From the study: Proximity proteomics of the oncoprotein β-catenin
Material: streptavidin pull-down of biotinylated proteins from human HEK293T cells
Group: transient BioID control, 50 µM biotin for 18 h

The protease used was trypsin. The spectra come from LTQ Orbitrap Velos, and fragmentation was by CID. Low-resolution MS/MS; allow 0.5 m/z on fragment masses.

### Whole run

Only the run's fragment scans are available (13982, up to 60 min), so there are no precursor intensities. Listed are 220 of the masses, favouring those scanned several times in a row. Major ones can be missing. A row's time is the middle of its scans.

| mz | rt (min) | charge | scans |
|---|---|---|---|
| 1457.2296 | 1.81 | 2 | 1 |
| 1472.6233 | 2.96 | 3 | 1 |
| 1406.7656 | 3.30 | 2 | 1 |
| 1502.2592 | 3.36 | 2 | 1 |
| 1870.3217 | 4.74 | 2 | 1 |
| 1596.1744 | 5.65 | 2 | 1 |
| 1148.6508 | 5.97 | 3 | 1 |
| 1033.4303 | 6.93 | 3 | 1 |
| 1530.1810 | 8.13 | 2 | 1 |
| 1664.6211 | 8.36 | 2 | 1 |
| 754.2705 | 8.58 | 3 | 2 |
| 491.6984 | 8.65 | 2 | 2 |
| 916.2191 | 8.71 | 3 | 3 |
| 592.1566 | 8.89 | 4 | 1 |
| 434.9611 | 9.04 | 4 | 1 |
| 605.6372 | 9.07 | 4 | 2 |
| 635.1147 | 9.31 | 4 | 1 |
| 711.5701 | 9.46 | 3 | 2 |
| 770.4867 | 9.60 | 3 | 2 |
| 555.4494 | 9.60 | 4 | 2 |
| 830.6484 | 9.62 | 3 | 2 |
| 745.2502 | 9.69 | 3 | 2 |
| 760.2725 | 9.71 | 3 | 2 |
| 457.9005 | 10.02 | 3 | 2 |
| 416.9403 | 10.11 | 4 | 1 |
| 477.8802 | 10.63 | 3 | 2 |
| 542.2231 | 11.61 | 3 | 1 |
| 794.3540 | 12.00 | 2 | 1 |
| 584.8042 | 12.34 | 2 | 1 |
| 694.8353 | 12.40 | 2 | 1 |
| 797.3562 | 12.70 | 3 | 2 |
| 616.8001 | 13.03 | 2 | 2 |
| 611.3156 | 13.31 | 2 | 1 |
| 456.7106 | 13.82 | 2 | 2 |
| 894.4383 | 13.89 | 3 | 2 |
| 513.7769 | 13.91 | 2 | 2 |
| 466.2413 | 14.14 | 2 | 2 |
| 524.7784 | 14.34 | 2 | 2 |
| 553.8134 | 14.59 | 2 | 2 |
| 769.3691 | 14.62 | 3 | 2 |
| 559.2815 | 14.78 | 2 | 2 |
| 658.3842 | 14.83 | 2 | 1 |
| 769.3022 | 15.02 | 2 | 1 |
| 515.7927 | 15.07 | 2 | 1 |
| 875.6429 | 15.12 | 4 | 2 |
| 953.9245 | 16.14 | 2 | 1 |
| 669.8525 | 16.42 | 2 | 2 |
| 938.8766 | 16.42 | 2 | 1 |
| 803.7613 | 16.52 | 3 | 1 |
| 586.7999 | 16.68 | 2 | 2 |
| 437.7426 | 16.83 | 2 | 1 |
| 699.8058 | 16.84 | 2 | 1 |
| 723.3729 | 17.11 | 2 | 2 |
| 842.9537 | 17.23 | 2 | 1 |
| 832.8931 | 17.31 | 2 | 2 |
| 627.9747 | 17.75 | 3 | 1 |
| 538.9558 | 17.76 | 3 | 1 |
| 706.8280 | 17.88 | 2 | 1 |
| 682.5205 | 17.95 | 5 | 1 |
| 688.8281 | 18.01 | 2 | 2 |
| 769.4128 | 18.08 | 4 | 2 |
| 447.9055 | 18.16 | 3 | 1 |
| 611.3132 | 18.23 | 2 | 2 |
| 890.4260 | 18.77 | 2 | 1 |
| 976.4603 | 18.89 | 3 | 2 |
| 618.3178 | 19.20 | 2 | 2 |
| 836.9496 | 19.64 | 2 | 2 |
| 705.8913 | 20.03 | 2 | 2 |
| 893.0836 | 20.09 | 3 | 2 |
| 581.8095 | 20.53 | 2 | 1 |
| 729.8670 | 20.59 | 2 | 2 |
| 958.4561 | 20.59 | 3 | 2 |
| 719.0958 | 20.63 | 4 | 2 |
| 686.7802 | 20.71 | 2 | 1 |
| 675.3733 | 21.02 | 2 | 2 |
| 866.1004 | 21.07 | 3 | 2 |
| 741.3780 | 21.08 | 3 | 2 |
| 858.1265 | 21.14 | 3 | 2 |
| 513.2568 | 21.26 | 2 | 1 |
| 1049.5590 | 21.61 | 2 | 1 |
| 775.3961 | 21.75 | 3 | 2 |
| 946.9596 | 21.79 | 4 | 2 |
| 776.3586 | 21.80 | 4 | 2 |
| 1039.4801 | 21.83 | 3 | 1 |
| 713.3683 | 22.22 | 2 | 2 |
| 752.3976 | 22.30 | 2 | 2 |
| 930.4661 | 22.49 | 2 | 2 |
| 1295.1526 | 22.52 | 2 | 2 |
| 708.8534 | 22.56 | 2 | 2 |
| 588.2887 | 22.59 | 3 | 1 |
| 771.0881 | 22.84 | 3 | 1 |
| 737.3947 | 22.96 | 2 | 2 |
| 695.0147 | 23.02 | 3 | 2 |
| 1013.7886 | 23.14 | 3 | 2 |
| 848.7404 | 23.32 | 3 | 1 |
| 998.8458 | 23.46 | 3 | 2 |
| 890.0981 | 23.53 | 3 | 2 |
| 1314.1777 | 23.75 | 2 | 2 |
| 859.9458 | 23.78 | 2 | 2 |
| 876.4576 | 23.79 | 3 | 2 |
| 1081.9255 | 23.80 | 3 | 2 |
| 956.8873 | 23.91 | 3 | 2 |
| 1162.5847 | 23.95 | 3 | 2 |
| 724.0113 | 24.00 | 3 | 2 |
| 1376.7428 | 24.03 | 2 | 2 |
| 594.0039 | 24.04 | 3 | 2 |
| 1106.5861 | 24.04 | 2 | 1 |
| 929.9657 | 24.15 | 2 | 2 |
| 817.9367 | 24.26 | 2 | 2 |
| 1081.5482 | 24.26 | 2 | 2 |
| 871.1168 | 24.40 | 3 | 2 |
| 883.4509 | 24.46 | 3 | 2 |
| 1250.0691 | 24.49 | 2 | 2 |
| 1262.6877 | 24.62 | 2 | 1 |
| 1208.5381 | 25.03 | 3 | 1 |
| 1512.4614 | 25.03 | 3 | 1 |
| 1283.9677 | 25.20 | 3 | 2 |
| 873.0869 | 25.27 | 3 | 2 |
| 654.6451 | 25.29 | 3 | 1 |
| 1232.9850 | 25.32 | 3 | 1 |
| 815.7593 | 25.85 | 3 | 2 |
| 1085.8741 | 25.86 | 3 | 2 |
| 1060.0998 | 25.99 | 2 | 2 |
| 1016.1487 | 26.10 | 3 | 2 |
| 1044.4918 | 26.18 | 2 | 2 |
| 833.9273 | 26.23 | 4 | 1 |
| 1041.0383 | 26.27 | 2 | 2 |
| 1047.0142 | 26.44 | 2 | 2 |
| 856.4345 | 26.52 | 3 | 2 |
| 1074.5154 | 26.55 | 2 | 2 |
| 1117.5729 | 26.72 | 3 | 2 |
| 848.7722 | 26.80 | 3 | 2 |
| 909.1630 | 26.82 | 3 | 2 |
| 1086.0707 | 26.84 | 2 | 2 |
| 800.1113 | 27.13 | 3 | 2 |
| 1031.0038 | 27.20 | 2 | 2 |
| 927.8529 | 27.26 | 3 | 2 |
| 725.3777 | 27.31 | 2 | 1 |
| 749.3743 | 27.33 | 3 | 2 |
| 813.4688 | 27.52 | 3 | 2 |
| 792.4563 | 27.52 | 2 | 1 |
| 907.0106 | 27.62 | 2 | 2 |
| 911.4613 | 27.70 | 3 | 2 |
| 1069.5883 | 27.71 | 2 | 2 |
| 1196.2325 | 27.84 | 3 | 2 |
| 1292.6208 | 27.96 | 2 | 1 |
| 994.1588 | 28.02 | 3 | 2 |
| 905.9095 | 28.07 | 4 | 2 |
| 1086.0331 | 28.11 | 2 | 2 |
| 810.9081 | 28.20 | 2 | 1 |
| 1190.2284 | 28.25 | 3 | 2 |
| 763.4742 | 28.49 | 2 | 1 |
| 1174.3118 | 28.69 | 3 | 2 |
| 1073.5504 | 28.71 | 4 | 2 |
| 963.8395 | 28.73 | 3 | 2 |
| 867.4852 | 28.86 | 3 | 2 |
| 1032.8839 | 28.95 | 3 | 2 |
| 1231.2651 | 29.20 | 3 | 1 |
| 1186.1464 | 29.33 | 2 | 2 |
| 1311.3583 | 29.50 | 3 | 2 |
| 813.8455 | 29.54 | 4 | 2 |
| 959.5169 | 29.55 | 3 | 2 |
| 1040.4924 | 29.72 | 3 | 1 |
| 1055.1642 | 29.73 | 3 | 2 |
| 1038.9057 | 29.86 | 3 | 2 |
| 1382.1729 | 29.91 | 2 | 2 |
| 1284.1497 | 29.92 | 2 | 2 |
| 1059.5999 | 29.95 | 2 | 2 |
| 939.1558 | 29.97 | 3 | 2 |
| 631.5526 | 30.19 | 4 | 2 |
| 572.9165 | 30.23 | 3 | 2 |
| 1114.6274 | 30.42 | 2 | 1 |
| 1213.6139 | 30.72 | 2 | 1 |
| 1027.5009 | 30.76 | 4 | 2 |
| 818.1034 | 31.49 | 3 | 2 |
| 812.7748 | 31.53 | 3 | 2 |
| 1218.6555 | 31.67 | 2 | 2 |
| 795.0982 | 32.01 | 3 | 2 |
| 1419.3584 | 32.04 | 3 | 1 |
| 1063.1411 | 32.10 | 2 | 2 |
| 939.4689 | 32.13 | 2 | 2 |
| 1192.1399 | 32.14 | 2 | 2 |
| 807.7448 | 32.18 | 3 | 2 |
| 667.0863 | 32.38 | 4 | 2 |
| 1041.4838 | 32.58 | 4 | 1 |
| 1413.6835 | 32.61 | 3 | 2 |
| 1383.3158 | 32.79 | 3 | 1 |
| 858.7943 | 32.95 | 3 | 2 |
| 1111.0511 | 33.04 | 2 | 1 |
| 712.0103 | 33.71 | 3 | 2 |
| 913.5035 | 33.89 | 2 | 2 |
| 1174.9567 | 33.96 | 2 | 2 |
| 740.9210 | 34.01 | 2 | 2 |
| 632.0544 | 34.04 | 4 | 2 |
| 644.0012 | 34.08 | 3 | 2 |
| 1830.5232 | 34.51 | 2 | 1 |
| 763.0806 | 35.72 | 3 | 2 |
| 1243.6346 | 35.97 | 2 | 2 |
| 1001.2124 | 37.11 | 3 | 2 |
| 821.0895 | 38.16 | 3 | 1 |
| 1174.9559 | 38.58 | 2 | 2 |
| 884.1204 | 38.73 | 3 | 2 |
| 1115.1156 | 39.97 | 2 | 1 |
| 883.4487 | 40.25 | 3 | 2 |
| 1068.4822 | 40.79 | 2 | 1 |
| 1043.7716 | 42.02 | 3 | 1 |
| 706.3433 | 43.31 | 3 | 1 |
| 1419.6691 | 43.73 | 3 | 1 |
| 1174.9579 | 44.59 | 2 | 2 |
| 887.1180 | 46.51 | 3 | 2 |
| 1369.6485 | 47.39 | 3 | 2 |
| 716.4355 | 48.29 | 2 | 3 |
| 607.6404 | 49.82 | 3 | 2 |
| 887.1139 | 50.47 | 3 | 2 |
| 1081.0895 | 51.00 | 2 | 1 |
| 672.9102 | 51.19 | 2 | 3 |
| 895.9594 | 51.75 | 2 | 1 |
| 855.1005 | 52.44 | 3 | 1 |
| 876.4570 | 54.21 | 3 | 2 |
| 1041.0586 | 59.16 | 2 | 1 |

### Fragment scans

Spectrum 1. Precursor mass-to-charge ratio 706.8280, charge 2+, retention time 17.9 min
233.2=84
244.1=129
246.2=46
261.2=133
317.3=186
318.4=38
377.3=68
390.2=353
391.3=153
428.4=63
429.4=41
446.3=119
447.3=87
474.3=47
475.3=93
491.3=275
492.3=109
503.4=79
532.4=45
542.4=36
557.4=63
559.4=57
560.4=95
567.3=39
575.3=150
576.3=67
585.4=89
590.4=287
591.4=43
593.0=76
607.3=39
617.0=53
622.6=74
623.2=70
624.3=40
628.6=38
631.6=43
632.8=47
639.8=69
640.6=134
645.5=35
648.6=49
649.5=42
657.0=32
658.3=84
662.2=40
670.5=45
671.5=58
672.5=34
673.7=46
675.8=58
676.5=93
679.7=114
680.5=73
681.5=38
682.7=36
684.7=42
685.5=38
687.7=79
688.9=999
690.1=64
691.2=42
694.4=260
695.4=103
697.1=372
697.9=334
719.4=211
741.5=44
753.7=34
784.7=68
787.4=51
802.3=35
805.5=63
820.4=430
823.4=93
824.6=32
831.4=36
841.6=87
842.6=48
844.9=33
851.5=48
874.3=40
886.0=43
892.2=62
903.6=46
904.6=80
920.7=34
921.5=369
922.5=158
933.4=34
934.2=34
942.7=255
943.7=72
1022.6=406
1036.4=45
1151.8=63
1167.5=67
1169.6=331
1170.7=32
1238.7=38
Marked peaks:
y(7): 820.4
y(9): 1022.6
y(8): 921.5
y(10): 1169.6
y(5): 590.4
y(4): 491.3
b(6): 694.4
y(6): 719.4
b(5)-H2O: 575.3
y(11)-H2O++: 640.6
b(2): 244.1
b(4): 492.3
b(6) iso1: 695.4
b(7): 823.4
b(4)-NH3: 475.3
y(10)++: 585.4
y(3): 377.3
b(10): 1167.5
b(7)-H2O: 805.5
y(2): 246.2
y(5) iso1: 591.4
b(11): 1238.7
y(10) iso1: 1170.7
b(7) iso1: 824.6
Candidate: DQFTTTEVNMAR, near certain
From: Prefoldin subunit 3 (VBP1, P61758)

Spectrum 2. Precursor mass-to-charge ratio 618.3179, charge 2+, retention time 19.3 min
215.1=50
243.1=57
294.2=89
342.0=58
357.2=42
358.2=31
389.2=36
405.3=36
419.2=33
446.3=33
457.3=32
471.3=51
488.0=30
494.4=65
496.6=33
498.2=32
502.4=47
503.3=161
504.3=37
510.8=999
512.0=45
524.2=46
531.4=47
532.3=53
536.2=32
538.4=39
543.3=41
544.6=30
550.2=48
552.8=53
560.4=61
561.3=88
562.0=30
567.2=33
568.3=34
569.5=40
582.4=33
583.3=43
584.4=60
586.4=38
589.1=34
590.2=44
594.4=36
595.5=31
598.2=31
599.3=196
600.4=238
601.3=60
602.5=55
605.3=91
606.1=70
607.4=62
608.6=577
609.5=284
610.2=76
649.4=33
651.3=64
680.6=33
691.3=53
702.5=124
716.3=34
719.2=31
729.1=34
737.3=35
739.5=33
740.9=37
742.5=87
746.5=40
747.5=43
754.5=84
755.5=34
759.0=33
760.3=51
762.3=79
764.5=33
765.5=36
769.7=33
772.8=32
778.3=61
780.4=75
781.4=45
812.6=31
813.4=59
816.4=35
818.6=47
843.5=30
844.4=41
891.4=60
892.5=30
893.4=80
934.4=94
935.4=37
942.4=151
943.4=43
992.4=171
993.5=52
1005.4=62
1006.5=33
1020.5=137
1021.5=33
Marked peaks:
y(8)++: 503.3
b(8): 942.4
y(2): 294.2
b(6): 742.5
y(6): 754.5
y(8): 1005.4
y(5): 607.4
y(7): 891.4
b(7): 813.4
b(8) iso1: 943.4
y(6) iso1: 755.5
y(8) iso1: 1006.5
y(7) iso1: 892.5
Candidate: MVNHFIAEFK, near certain
From: Heat shock cognate 71 kDa protein (HSPA8, P11142)

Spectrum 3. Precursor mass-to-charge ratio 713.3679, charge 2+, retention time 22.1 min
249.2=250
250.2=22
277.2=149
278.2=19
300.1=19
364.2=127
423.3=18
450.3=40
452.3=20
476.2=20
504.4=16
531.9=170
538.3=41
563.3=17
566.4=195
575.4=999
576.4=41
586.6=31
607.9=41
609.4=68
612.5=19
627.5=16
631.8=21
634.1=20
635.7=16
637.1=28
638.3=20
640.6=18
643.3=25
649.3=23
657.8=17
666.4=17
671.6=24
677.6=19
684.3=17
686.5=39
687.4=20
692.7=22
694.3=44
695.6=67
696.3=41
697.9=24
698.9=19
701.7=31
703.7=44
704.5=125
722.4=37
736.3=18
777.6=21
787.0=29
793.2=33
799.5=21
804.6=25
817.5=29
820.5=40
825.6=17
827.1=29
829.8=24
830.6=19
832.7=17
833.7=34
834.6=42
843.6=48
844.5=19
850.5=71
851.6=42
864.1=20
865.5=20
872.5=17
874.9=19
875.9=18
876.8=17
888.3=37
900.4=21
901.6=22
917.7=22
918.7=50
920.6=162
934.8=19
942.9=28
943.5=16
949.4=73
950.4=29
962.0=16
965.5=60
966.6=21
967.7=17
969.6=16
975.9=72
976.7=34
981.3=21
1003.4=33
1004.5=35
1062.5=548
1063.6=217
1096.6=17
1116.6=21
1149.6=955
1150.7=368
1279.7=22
Marked peaks:
y(10)++: 575.4
y(10): 1149.6
y(9): 1062.5
y(10) iso1: 1150.7
a(2): 249.2
y(9) iso1: 1063.6
y(10)-H2O++: 566.4
y(9)++: 531.9
b(2): 277.2
b(3): 364.2
prec-H2O++: 704.5
y(7): 850.5
y(5): 609.4
y(8): 965.5
y(7) iso1: 851.6
y(4): 538.3
y(6): 722.4
b(9): 1003.4
b(7): 817.5
b(11): 1279.7
b(7)-H2O: 799.5
y(8) iso1: 966.6
b(10): 1116.6
y(3): 423.3
Candidate: YISPDQLADLYK, near certain
From: Alpha-enolase (ENO1, P06733)

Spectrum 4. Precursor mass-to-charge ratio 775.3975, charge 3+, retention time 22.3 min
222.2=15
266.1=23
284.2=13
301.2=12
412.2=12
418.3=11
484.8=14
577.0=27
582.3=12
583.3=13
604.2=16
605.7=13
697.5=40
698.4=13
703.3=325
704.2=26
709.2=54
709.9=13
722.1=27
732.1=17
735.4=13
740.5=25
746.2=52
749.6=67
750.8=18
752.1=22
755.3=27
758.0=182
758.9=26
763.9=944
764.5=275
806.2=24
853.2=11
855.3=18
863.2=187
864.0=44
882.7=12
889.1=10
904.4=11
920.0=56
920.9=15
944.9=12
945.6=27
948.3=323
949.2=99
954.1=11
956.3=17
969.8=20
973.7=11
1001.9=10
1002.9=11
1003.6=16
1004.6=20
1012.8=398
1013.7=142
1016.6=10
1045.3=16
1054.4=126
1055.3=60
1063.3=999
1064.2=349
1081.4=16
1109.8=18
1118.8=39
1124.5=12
Marked peaks:
y(20)++: 1063.3
y(19)++: 1012.8
y(20)-H2O+++: 703.3
y(18)++: 948.3
y(16)++: 863.2
y(20)-H2O++ or y(20)-NH3++: 1054.4
y(14)++: 749.6
y(17)++: 920.0
y(20)+++: 709.2
y(11)++: 577.0
y(14)-H2O++: 740.5
y(15)++: 806.2
Candidate: AQTEGINISEEALNHLGEIGTK, near certain
From: RuvB-like 1 (RUVBL1, Q9Y265)

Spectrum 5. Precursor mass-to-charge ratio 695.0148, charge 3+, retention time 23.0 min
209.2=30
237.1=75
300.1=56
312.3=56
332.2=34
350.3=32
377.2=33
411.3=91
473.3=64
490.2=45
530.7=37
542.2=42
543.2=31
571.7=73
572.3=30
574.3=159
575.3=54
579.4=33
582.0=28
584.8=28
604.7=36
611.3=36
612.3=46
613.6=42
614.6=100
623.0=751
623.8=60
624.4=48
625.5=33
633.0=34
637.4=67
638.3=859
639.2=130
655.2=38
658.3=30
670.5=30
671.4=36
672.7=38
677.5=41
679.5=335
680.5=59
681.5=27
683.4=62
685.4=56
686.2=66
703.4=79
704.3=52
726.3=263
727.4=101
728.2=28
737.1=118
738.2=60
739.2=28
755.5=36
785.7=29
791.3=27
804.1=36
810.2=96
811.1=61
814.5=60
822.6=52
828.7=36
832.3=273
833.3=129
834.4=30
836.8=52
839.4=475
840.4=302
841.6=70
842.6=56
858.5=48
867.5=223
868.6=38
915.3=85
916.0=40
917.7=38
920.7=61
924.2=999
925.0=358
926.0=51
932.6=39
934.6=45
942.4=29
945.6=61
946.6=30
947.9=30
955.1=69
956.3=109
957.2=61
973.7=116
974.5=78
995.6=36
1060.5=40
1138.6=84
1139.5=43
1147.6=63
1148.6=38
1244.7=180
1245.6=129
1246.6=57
Marked peaks:
y(15)++: 924.2
y(10)++: 623.0
b(7): 839.4
y(11)++: 679.5
b(7) iso1: 840.4
y(6): 832.3
b(6): 726.3
y(14)++: 867.5
y(10): 1244.7
y(4): 574.3
y(10) iso1: 1245.6
y(6) iso1: 833.3
y(12)++: 737.1
y(16)++: 973.7
b(6) iso1: 727.4
y(13)++: 810.2
y(3): 411.3
b(10): 1138.6
y(5): 703.4
b(2): 237.1
y(9): 1147.6
y(7): 945.6
y(5)-H2O: 685.4
y(2): 312.3
y(4) iso1: 575.3
b(10) iso1: 1139.5
y(8): 1060.5
y(9) iso1: 1148.6
y(8)++: 530.7
b(5): 611.3
b(3)-H2O: 332.2
y(7) iso1: 946.6
Candidate: HVINFDLPSDIEEYVHR, near certain
From: ATP-dependent RNA helicase DDX3X (DDX3X, O00571) (or a close relative)

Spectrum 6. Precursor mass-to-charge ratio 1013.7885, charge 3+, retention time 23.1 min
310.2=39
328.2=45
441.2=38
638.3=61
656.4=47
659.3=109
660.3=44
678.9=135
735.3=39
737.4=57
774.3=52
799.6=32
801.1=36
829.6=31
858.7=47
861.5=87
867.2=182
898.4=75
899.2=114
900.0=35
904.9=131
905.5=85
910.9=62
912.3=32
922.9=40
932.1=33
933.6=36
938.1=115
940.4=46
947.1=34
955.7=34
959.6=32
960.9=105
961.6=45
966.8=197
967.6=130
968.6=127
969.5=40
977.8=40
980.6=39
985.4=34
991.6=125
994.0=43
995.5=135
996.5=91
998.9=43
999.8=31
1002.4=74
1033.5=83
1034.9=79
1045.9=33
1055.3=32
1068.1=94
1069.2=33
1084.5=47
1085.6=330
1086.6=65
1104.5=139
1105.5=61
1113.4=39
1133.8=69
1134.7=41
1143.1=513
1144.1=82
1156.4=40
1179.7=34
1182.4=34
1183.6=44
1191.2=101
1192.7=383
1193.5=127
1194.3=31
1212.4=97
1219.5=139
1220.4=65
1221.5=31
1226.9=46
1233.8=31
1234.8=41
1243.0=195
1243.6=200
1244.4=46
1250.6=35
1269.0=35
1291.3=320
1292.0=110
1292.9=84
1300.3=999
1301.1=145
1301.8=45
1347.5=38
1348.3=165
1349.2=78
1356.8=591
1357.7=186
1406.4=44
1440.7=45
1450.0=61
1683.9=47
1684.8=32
Marked peaks:
y(22)++: 1300.3
y(23)++ or y(11): 1356.8
y(19)++: 1143.1
y(20)++: 1192.7
y(18)++: 1085.6
y(22)-H2O++: 1291.3
y(25)+++: 966.8
y(21)++: 1243.0
y(22)+++: 867.2
y(9): 1104.5
y(10): 1219.5
y(11)++: 678.9
y(23)+++: 904.9
y(16)++: 991.6
y(24)+++: 938.1
y(5): 659.3
b(21)++: 1191.2
b(19)++: 1068.1
y(7): 905.5
y(8): 1033.5
y(17)++: 1034.9
y(10) iso1: 1220.4
b(16)++: 910.9
y(9) iso1: 1105.5
b(6)-H2O: 638.3
b(7)-H2O: 737.4
y(6): 774.3
b(15): 1683.9
b(6): 656.4
b(3): 328.2
y(5) iso1: 660.3
y(24)++: 1406.4
y(15)++: 922.9
b(3)-H2O: 310.2
b(4): 441.2
y(13)++: 801.1
b(15) iso1: 1684.8
Candidate: [+42.0106]-VSVINTVDTSHEDMIHDAQMDYYGTR, near certain
From: Protein SEC13 homolog (SEC13, P55735)

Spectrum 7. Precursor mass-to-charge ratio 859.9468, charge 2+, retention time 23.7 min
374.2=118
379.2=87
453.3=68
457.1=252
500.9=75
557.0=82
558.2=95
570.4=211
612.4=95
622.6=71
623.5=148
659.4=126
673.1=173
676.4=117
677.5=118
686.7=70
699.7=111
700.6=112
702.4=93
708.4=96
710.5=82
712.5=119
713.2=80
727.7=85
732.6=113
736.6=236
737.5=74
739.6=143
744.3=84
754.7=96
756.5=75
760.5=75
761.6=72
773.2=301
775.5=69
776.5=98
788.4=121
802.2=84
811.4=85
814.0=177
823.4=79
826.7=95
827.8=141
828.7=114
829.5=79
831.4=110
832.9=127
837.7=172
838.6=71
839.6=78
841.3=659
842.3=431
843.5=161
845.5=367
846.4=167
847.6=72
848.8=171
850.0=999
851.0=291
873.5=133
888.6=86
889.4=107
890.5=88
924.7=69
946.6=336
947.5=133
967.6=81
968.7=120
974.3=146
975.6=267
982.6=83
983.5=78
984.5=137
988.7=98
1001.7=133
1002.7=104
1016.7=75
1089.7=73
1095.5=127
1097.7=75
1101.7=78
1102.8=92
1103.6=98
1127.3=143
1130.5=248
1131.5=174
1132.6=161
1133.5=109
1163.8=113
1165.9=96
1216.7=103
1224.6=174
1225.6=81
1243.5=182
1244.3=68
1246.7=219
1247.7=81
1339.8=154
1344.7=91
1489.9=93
Marked peaks:
y(8): 845.5
y(9): 946.6
b(6): 773.2
y(11): 1246.7
b(5)-NH3: 570.4
y(8) iso1: 846.4
y(9) iso1: 947.5
y(6): 659.4
y(7): 788.4
b(11): 1216.7
y(11) iso1: 1247.7
b(6)-NH3: 756.5
a(10): 1089.7
Candidate: FVLINWTGEGVNDVR, near certain
From: Drebrin-like protein (DBNL, Q9UJU6)

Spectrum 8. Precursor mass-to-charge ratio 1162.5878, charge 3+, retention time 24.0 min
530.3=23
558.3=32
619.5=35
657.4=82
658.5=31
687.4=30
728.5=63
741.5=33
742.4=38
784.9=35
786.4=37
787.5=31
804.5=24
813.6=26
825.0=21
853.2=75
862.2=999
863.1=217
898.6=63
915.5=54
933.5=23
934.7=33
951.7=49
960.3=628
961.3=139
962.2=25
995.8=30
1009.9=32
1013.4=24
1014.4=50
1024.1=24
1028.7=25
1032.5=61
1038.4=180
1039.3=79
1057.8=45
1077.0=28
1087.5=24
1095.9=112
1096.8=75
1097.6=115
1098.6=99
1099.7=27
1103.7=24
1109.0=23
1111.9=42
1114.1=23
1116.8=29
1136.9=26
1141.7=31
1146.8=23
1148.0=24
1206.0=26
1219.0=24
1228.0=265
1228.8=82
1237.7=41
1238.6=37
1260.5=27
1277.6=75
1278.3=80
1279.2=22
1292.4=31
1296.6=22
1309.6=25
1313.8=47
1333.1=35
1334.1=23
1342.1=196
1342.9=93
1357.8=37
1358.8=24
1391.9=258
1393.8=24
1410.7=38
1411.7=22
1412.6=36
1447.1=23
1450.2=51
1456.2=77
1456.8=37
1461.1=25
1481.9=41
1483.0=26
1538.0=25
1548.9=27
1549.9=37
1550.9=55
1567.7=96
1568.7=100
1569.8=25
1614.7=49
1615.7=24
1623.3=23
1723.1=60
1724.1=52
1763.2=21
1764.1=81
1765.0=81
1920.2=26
Marked peaks:
y(17)++: 862.2
y(19)++: 960.3
y(24)++: 1228.0
y(26)++: 1342.1
y(21)++: 1038.4
y(22)++: 1095.9
y(15): 1568.7
b(14): 1567.7
y(6): 657.4
b(16): 1764.1
b(16) iso1: 1765.0
y(9): 898.6
y(7): 728.5
b(9): 1032.5
y(17): 1723.1
y(17) iso1: 1724.1
y(12): 1237.7
y(14): 1481.9
y(12) iso1: 1238.6
y(6) iso1: 658.5
y(14) iso1: 1483.0
y(15) iso1: 1569.8
b(8): 933.5
b(11): 1296.6
Candidate: EEGPYEVEVTYDGVPVPGSPFPLEAVAPTKPSK, near certain
From: Filamin-A (FLNA, P21333)

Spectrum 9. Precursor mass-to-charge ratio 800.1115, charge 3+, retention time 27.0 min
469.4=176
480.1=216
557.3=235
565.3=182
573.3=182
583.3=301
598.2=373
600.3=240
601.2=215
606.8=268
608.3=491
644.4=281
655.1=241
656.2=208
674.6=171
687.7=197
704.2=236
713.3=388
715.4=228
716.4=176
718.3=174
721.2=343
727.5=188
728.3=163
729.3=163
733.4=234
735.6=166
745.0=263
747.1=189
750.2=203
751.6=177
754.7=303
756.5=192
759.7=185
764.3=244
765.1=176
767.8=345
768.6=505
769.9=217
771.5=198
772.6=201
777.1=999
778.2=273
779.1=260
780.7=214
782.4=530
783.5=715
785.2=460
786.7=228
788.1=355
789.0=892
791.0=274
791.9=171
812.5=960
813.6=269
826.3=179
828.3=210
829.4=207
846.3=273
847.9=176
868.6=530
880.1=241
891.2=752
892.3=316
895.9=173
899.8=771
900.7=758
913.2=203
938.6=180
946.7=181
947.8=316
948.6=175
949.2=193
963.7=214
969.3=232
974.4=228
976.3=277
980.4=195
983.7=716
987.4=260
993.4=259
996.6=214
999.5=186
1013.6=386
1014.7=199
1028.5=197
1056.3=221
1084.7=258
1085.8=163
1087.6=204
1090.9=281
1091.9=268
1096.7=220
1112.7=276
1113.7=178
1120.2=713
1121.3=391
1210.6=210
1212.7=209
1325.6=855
Marked peaks:
y(15)++: 777.1
y(8): 812.5
y(9) or y(17)++: 899.8
b(15)-H2O++: 785.2
y(14)++: 713.3
y(10): 1013.6
y(6): 644.4
b(22)++: 1112.7
y(8) iso1: 813.6
y(12)++: 606.8
y(11): 1084.7
b(6): 600.3
y(5): 557.3
y(7): 715.4
b(21)++: 1056.3
y(12): 1212.7
b(10): 1087.6
y(10) iso1: 1014.7
y(11) iso1: 1085.8
Candidate: SIDNGIFVQLVQANSPASLVGLR, near certain
From: Syntenin-1 (SDCBP, O00560)

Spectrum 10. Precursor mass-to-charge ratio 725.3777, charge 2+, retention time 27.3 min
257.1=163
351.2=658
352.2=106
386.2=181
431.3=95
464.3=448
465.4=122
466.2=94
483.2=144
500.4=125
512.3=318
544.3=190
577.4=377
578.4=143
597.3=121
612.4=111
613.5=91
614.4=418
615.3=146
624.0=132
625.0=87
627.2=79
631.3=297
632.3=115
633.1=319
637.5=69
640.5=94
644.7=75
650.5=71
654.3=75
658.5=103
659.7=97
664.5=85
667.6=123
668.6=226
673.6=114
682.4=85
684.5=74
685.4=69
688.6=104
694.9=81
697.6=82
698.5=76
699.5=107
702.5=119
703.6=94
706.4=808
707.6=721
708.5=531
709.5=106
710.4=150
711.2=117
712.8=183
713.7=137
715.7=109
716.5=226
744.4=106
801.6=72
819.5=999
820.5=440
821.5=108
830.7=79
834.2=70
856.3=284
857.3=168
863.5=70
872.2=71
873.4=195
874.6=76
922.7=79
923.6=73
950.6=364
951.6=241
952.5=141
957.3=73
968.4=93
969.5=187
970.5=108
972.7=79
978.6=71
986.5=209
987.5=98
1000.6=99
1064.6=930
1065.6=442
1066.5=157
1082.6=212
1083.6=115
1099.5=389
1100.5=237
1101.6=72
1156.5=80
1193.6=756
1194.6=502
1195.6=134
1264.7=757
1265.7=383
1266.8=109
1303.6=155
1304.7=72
Marked peaks:
y(7): 819.5
y(9): 1064.6
y(6): 706.4
y(11): 1264.7
y(10): 1193.6
y(3): 351.2
y(10) iso1: 1194.6
y(4): 464.3
y(9) iso1: 1065.6
y(7) iso1: 820.5
b(10): 1099.5
y(11) iso1: 1265.7
y(5): 577.4
y(8): 950.6
y(11)++: 633.1
b(6): 631.3
y(8) iso1: 951.6
b(10) iso1: 1100.5
y(12)++: 668.6
prec-H2O++: 716.5
b(10)-NH3: 1082.6
b(9): 986.5
b(8): 873.4
b(9)-NH3: 969.5
b(4): 386.2
b(3): 257.1
b(12): 1303.6
b(5)-NH3: 483.2
y(5) iso1: 578.4
b(5): 500.4
y(4) iso1: 465.4
b(10)-NH3 iso1: 1083.6
b(6) iso1: 632.3
b(9)-NH3 iso1: 970.5
b(7): 744.4
y(3) iso1: 352.2
b(9) iso1: 987.5
b(9)-H2O: 968.4
b(11): 1156.5
y(7)-H2O: 801.6
b(12) iso1: 1304.7
Candidate: NAAENMLEILGFK, near certain
From: Double-stranded RNA-binding protein Staufen homolog 1 (STAU1, O95793)

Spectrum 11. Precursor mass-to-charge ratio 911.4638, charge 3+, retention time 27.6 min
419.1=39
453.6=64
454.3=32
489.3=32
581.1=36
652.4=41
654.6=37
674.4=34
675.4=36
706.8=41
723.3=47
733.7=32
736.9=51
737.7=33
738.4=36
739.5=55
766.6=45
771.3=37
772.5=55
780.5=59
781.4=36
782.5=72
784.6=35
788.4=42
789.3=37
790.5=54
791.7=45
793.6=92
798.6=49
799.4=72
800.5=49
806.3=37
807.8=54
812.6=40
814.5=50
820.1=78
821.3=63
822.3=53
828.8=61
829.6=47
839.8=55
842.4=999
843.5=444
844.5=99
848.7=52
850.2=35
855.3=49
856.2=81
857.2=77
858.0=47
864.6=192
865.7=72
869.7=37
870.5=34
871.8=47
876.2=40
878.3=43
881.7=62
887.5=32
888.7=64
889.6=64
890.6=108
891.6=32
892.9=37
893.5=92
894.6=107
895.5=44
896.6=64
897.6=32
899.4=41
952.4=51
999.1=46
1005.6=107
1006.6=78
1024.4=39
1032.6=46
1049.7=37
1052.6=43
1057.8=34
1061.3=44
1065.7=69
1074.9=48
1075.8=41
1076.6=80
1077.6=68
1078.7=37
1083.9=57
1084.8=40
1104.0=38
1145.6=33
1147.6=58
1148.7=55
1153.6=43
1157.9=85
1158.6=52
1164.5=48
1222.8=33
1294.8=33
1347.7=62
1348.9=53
Marked peaks:
b(16)++: 864.6
b(8)-H2O: 894.6
y(9): 1005.6
b(14)++: 793.6
b(22)++: 1157.9
y(10): 1076.6
y(9) iso1: 1006.6
b(7): 799.4
y(10) iso1: 1077.6
y(11): 1147.6
b(6): 652.4
y(6): 738.4
Candidate: HSQDLAFLSMLNDIAAVPATAM[+15.9949]PFR, very likely
From: Fatty acid synthase (FASN, P49327)

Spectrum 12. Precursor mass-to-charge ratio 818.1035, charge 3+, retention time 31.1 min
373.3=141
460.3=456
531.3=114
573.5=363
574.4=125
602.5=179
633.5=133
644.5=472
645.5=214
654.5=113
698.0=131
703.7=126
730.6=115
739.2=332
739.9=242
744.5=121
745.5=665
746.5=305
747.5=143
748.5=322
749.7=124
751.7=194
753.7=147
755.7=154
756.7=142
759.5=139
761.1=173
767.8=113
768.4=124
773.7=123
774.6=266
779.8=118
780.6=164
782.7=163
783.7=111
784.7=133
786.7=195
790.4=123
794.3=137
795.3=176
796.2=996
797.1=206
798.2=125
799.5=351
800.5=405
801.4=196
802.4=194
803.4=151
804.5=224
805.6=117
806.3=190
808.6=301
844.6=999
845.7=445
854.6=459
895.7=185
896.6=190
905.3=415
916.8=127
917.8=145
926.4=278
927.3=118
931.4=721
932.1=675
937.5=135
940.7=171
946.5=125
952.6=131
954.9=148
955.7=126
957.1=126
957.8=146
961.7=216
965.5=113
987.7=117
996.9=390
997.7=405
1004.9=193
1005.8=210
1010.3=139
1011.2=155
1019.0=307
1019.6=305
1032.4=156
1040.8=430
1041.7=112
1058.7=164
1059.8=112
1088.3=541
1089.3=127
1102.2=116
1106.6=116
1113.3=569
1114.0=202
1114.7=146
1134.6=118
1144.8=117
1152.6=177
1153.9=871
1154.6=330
Marked peaks:
y(8): 844.6
b(24)++: 1153.9
y(7): 745.5
b(23)-H2O++: 1088.3
y(6): 644.5
b(18)++: 854.6
y(4): 460.3
y(8) iso1: 845.7
y(21)++ or b(22)++: 1040.8
b(19)++: 905.3
y(5): 573.5
b(16)++: 748.5
y(7) iso1: 746.5
y(19)++: 961.7
y(6) iso1: 645.5
b(20)++ or y(9)-NH3: 940.7
y(10): 1058.7
y(9): 957.8
y(3) or b(4): 373.3
b(10): 937.5
b(14)++: 633.5
b(15)++: 698.0
y(5) iso1: 574.4
b(6): 531.3
y(10) iso1: 1059.8
Candidate: AVSDASAGDYGSAIETLVTAISLIK, near certain
From: Cleavage and polyadenylation specificity factor subunit 6 (CPSF6, Q16630)

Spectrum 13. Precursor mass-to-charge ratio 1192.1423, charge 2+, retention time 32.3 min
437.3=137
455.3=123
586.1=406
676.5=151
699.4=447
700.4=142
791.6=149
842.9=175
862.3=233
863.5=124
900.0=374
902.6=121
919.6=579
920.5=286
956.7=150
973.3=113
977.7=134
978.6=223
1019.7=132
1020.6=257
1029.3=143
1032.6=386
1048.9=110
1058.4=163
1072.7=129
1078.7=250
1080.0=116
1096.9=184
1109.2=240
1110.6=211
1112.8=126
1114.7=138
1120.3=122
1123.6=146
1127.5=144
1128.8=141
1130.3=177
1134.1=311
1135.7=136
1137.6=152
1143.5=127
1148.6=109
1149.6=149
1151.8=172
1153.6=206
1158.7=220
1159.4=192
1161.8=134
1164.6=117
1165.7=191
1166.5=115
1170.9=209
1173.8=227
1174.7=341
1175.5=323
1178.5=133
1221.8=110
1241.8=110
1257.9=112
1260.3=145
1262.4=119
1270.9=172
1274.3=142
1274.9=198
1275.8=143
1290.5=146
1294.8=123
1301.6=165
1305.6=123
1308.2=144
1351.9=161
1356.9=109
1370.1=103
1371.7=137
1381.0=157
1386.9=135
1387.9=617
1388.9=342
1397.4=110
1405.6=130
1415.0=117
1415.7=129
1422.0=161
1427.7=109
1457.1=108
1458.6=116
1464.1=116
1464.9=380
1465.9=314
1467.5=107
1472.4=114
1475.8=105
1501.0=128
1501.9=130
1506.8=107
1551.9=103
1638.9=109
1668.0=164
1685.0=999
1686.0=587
Marked peaks:
y(16): 1685.0
y(13): 1387.9
y(16) iso1: 1686.0
y(9): 919.6
b(6): 699.4
b(5): 586.1
y(10): 1032.6
b(13): 1464.9
y(17)++: 900.0
y(13) iso1: 1388.9
b(13) iso1: 1465.9
y(9) iso1: 920.5
y(8): 862.3
b(9)-H2O: 978.6
y(12): 1274.9
b(12): 1351.9
y(6): 676.5
y(7): 791.6
y(12) iso1: 1275.8
b(6) iso1: 700.4
b(4)-H2O: 437.3
y(14) iso1: 1501.9
y(14): 1501.0
y(8) iso1: 863.5
b(4): 455.3
Candidate: [-17.0265]-QLTEMLPSILNQLGADSLTSLR, very likely
From: Transcription factor BTF3 (BTF3, P20290)

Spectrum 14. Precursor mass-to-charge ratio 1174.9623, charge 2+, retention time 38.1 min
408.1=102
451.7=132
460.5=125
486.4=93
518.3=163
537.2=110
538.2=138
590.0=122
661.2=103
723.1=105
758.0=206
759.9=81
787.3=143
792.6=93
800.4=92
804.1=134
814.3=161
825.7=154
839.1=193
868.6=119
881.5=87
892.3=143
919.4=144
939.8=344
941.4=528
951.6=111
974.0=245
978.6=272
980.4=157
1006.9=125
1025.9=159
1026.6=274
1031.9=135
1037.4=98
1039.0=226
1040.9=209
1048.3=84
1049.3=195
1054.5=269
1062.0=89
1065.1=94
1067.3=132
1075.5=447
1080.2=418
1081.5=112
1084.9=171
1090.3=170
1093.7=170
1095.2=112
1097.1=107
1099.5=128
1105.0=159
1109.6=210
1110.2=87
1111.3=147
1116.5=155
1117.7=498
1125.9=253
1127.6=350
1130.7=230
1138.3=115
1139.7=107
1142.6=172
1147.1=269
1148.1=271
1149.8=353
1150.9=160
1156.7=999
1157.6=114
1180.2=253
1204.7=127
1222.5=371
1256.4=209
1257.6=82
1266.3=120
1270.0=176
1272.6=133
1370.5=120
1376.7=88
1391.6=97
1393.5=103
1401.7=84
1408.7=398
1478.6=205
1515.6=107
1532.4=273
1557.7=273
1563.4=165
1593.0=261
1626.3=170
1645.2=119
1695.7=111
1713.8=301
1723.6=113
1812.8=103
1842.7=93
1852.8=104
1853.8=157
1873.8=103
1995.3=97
Marked peaks:
y(8): 941.4
b(10)-H2O: 1075.5
b(13): 1408.7
b(11): 1222.5
y(10): 1127.6
y(16): 1713.8
y(14): 1557.7
y(11): 1256.4
b(10): 1093.7
b(11)-H2O: 1204.7
b(16): 1723.6
b(4): 537.2
b(17): 1852.8
y(17): 1812.8
b(3): 408.1
b(7): 792.6
y(11) iso1: 1257.6
Candidate: DYEEVGVDSVEGEGEEEGEEY, very likely
From: Tubulin alpha-1B chain (TUBA1B, P68363) (or a close relative)

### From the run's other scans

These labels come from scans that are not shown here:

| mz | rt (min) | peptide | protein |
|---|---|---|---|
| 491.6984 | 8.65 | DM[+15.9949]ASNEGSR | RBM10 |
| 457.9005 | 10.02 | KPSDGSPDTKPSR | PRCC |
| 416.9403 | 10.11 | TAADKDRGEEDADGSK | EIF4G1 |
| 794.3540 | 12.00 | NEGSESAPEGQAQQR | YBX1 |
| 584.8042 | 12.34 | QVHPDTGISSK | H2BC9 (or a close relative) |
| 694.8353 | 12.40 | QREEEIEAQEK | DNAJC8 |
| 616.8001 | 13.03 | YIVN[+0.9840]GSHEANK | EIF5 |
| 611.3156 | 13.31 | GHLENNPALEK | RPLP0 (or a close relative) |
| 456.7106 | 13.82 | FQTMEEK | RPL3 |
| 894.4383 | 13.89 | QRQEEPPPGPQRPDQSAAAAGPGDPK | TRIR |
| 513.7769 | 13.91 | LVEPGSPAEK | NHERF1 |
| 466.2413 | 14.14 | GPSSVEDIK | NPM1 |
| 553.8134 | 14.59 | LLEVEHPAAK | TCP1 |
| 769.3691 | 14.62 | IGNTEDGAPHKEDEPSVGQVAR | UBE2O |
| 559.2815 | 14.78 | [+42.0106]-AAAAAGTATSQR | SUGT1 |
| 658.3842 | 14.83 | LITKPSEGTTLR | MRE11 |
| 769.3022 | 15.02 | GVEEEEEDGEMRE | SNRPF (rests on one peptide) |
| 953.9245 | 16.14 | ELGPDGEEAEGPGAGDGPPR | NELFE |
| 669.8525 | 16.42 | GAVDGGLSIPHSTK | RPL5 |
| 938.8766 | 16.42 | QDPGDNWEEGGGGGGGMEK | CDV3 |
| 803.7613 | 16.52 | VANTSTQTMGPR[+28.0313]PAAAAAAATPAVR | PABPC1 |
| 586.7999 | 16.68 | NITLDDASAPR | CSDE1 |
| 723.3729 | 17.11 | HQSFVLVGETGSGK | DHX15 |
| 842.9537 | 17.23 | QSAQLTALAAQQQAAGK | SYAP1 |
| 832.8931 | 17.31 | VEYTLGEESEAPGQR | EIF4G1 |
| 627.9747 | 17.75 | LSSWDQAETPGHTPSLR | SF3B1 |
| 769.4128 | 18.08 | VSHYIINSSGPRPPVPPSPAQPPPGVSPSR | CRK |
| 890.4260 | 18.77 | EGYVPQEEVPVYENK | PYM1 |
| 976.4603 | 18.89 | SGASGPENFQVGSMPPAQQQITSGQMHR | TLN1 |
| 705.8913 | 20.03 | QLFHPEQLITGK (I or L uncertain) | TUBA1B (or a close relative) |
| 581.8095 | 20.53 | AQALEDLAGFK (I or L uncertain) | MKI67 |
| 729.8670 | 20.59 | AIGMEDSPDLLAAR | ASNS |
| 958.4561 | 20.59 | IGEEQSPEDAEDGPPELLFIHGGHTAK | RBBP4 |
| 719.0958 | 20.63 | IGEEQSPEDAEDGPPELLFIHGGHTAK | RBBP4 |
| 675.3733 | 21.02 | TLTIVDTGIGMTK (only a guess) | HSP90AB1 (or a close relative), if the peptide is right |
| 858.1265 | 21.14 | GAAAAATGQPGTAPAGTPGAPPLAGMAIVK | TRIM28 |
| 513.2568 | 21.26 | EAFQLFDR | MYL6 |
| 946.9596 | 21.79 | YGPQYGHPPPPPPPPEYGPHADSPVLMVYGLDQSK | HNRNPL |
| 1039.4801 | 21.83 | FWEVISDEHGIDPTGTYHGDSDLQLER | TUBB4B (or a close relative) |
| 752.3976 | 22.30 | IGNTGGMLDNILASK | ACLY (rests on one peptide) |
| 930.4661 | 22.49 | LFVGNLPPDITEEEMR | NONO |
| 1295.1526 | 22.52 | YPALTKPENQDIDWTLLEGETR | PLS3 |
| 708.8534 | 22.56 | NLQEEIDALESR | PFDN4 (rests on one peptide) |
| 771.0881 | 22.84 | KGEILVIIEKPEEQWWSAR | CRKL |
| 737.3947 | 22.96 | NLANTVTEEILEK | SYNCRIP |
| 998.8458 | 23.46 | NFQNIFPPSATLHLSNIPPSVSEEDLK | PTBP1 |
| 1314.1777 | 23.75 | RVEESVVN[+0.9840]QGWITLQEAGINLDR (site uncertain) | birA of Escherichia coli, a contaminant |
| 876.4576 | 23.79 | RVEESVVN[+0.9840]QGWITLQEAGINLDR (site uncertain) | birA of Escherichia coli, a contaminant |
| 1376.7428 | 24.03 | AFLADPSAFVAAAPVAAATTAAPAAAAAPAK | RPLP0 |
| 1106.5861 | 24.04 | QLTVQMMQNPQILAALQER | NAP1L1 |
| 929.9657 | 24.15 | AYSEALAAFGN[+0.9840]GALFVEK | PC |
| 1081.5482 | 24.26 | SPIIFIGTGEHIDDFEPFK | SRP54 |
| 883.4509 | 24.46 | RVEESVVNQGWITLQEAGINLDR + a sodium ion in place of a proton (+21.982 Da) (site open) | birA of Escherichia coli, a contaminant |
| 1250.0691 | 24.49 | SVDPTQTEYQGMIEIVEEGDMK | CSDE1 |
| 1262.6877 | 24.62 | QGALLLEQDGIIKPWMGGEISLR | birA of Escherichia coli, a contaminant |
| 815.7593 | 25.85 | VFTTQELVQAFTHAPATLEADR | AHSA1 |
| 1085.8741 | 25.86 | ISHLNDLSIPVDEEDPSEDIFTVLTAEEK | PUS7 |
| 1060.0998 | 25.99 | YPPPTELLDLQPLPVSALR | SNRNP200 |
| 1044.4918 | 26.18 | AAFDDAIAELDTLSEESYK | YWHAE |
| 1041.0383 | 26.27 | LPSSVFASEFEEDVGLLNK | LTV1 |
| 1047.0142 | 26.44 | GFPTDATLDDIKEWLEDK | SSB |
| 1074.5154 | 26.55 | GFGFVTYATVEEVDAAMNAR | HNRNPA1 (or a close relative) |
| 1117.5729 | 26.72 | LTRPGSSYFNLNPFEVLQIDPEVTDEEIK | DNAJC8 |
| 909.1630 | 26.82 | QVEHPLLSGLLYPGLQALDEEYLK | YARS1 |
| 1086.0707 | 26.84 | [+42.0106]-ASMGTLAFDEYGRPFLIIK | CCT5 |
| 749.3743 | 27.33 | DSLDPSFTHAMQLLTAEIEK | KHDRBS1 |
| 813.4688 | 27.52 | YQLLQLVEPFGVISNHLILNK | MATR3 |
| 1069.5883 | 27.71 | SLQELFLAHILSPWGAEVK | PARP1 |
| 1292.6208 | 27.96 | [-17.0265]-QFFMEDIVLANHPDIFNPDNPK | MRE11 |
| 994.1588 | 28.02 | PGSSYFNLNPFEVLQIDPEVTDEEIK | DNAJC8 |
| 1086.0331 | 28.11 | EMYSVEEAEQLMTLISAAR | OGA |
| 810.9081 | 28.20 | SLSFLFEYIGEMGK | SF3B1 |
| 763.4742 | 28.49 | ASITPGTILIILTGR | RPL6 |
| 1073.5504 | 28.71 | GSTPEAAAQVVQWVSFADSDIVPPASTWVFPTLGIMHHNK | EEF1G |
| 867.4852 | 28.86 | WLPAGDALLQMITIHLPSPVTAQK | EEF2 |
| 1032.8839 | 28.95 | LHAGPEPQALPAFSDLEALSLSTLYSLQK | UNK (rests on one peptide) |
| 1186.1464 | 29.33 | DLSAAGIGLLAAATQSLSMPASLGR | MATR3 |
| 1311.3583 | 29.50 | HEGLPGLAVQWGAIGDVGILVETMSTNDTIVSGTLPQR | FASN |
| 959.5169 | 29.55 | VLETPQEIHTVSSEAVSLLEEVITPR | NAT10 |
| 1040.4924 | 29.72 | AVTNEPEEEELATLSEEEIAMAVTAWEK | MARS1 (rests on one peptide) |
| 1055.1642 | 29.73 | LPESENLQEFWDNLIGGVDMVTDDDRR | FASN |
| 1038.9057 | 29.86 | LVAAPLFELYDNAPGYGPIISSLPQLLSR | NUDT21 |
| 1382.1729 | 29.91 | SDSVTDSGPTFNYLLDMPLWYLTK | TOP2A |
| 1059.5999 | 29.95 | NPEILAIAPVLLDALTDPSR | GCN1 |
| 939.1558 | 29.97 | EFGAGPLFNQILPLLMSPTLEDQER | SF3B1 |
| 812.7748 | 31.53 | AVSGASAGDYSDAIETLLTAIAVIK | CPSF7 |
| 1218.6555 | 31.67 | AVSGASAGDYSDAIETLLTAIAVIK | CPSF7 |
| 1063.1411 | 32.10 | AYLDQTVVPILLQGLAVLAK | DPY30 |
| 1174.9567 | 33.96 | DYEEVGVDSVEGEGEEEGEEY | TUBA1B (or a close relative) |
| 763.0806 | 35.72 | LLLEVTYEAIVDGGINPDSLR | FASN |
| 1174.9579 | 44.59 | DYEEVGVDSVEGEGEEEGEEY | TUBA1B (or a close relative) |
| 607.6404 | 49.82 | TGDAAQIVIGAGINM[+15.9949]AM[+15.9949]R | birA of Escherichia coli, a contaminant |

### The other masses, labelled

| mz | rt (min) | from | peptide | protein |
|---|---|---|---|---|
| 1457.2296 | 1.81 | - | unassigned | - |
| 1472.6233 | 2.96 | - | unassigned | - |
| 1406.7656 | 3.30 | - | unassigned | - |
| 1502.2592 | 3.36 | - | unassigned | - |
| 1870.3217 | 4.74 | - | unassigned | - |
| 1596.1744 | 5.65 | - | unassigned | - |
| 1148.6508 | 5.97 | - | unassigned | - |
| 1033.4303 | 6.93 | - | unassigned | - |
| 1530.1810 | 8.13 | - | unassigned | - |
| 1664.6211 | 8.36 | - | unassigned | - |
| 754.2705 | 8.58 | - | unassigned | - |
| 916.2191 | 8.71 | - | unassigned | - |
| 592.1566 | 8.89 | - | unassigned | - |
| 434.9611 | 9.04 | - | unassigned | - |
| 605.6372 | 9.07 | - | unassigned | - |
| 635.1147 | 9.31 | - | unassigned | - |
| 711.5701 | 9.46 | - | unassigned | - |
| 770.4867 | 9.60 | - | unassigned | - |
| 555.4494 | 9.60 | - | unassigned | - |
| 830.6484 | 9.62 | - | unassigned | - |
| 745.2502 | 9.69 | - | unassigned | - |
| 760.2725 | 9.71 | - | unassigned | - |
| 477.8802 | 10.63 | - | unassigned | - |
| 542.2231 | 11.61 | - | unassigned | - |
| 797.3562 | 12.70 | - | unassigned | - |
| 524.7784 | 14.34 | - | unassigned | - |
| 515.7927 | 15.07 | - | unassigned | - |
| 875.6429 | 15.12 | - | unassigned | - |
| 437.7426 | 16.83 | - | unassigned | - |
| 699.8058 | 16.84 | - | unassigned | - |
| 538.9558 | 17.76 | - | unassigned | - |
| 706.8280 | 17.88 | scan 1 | DQFTTTEVNMAR | VBP1 |
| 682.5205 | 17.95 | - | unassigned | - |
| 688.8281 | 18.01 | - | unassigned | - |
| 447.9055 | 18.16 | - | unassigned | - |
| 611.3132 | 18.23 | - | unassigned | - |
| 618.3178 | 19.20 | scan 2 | MVNHFIAEFK | HSPA8 |
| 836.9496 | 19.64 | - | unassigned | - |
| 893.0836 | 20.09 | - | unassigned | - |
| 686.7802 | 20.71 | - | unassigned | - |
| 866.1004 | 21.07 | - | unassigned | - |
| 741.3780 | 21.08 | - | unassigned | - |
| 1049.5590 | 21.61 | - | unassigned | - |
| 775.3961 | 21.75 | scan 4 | AQTEGINISEEALNHLGEIGTK | RUVBL1 |
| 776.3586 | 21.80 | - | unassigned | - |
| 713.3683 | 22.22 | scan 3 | YISPDQLADLYK | ENO1 |
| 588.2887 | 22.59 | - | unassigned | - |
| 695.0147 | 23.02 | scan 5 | HVINFDLPSDIEEYVHR | DDX3X (or a close relative) |
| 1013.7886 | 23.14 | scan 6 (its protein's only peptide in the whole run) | [+42.0106]-VSVINTVDTSHEDMIHDAQMDYYGTR | SEC13 (rests on one peptide) |
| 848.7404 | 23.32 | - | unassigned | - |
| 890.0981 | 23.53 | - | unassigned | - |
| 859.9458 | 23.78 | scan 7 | FVLINWTGEGVNDVR | DBNL |
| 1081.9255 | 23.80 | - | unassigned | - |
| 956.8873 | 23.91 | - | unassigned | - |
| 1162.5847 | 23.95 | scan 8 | EEGPYEVEVTYDGVPVPGSPFPLEAVAPTKPSK | FLNA |
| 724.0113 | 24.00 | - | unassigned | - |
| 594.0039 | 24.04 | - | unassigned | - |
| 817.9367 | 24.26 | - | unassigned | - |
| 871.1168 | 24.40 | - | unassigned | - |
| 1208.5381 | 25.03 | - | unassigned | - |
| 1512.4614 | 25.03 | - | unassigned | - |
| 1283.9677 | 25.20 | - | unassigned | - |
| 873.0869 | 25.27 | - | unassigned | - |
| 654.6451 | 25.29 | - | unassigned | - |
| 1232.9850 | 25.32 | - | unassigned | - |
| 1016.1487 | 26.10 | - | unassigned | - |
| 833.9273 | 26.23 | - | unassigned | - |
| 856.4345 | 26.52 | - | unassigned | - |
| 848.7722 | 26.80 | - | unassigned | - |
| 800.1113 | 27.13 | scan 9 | SIDNGIFVQLVQANSPASLVGLR | SDCBP |
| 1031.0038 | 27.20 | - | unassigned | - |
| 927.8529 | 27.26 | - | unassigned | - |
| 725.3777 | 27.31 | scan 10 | NAAENMLEILGFK | STAU1 |
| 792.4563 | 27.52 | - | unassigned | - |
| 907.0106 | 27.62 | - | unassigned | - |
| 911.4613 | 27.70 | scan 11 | HSQDLAFLSMLNDIAAVPATAM[+15.9949]PFR | FASN |
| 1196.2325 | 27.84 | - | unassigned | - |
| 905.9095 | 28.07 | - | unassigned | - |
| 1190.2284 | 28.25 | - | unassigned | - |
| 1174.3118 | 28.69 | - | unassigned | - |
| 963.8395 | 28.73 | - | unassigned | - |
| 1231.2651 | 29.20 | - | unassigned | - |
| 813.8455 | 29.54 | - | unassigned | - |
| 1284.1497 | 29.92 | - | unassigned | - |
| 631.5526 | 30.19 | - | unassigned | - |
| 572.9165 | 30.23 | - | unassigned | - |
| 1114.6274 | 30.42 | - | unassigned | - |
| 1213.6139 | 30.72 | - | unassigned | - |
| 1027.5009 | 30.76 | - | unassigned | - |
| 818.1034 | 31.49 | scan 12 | AVSDASAGDYGSAIETLVTAISLIK | CPSF6 |
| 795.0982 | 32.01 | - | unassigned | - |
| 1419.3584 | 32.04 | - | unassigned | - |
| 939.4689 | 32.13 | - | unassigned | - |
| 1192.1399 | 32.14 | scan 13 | [-17.0265]-QLTEMLPSILNQLGADSLTSLR | BTF3 |
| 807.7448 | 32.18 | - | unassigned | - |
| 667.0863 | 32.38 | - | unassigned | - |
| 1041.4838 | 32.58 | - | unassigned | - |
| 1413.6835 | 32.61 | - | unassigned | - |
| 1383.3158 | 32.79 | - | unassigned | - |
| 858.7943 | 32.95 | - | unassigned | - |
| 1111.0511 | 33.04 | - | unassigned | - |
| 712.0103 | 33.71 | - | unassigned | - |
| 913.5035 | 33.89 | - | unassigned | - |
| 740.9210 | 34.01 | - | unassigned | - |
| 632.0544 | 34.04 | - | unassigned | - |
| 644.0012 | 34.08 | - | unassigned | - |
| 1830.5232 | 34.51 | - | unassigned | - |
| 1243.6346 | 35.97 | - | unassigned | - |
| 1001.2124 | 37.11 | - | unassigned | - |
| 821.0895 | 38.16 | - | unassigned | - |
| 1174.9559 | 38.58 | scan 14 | DYEEVGVDSVEGEGEEEGEEY | TUBA1B (or a close relative) |
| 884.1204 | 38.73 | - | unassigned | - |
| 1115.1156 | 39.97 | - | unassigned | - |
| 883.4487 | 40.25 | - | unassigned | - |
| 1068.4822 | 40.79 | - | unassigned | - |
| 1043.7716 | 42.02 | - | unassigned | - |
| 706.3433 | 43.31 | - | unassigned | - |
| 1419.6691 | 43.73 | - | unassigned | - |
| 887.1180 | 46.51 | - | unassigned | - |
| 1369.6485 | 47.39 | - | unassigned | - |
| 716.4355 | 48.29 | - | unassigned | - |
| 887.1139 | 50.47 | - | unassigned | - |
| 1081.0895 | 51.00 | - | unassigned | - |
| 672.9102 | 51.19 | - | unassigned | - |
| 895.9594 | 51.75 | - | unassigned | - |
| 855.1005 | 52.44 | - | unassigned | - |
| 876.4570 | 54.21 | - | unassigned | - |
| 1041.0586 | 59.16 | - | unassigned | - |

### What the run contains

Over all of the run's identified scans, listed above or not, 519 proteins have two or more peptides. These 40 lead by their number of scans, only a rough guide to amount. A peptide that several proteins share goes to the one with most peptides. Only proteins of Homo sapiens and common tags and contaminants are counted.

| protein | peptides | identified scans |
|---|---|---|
| Bifunctional ligase/repressor BirA (birA, P06709, Escherichia coli), a common contaminant | 48 | 914 |
| Fatty acid synthase (FASN, P49327) | 89 | 171 |
| Streptavidin (P22629, Streptomyces avidinii), a common contaminant | 5 | 95 |
| T-complex protein 1 subunit theta (CCT8, P50990) | 34 | 90 |
| Tubulin alpha-1B chain (TUBA1B, P68363) (or a close relative) | 15 | 69 |
| Nucleophosmin (NPM1, P06748) | 9 | 53 |
| SERPINE1 mRNA-binding protein 1 (SERBP1, Q8NC51) | 22 | 44 |
| Heat shock 70 kDa protein 1A (HSPA1A, P0DMV8) | 23 | 41 |
| Poly [ADP-ribose] polymerase 1 (PARP1, P09874) | 27 | 35 |
| Transgelin-2 (TAGLN2, P37802) | 6 | 35 |
| Heterogeneous nuclear ribonucleoprotein K (HNRNPK, P61978) | 16 | 30 |
| Filamin-A (FLNA, P21333) | 24 | 27 |
| Non-POU domain-containing octamer-binding protein (NONO, Q15233) | 19 | 27 |
| Talin-1 (TLN1, Q9Y490) | 20 | 25 |
| Heat shock cognate 71 kDa protein (HSPA8, P11142) | 19 | 25 |
| Eukaryotic translation initiation factor 4B (EIF4B, P23588) | 17 | 25 |
| Splicing factor, proline- and glutamine-rich (SFPQ, P23246) | 18 | 24 |
| Heterogeneous nuclear ribonucleoproteins A2/B1 (HNRNPA2B1, P22626) | 13 | 24 |
| Cold shock domain-containing protein E1 (CSDE1, O75534) | 18 | 23 |
| Elongation factor 2 (EEF2, P13639) | 19 | 22 |
| Elongation factor 1-alpha 1 (EEF1A1, P68104) (or a close relative) | 12 | 22 |
| Heterogeneous nuclear ribonucleoprotein U (HNRNPU, Q00839) | 17 | 21 |
| Endoplasmic reticulum chaperone BiP (HSPA5, P11021) | 18 | 19 |
| RuvB-like 1 (RUVBL1, Q9Y265) | 14 | 19 |
| Pyruvate carboxylase, mitochondrial (PC, P11498) | 16 | 18 |
| Histone H2B type 1-H (H2BC9, Q93079) (or a close relative) | 5 | 18 |
| Vigilin (HDLBP, Q00341) | 17 | 17 |
| Src substrate cortactin (CTTN, Q14247) | 17 | 17 |
| Splicing factor 3B subunit 1 (SF3B1, O75533) | 14 | 17 |
| ATP-dependent RNA helicase DDX3X (DDX3X, O00571) | 14 | 17 |
| ATP-dependent RNA helicase A (DHX9, Q08211) | 15 | 16 |
| Heat shock protein HSP 90-beta (HSP90AB1, P08238) | 14 | 16 |
| Vimentin (VIM, P08670) | 14 | 16 |
| Nuclear migration protein nudC (NUDC, Q9Y266) | 14 | 16 |
| Poly(U)-binding-splicing factor PUF60 (PUF60, Q9UHX1) | 13 | 16 |
| Thyroid hormone receptor-associated protein 3 (THRAP3, Q9Y2W1) | 13 | 15 |
| Probable ATP-dependent RNA helicase DDX5 (DDX5, P17844) | 13 | 15 |
| Ubiquitin-associated protein 2-like (UBAP2L, Q14157) | 12 | 15 |
| Double-strand break repair protein MRE11 (MRE11, P49959) | 12 | 15 |
| Transcription intermediary factor 1-beta (TRIM28, Q13263) | 11 | 15 |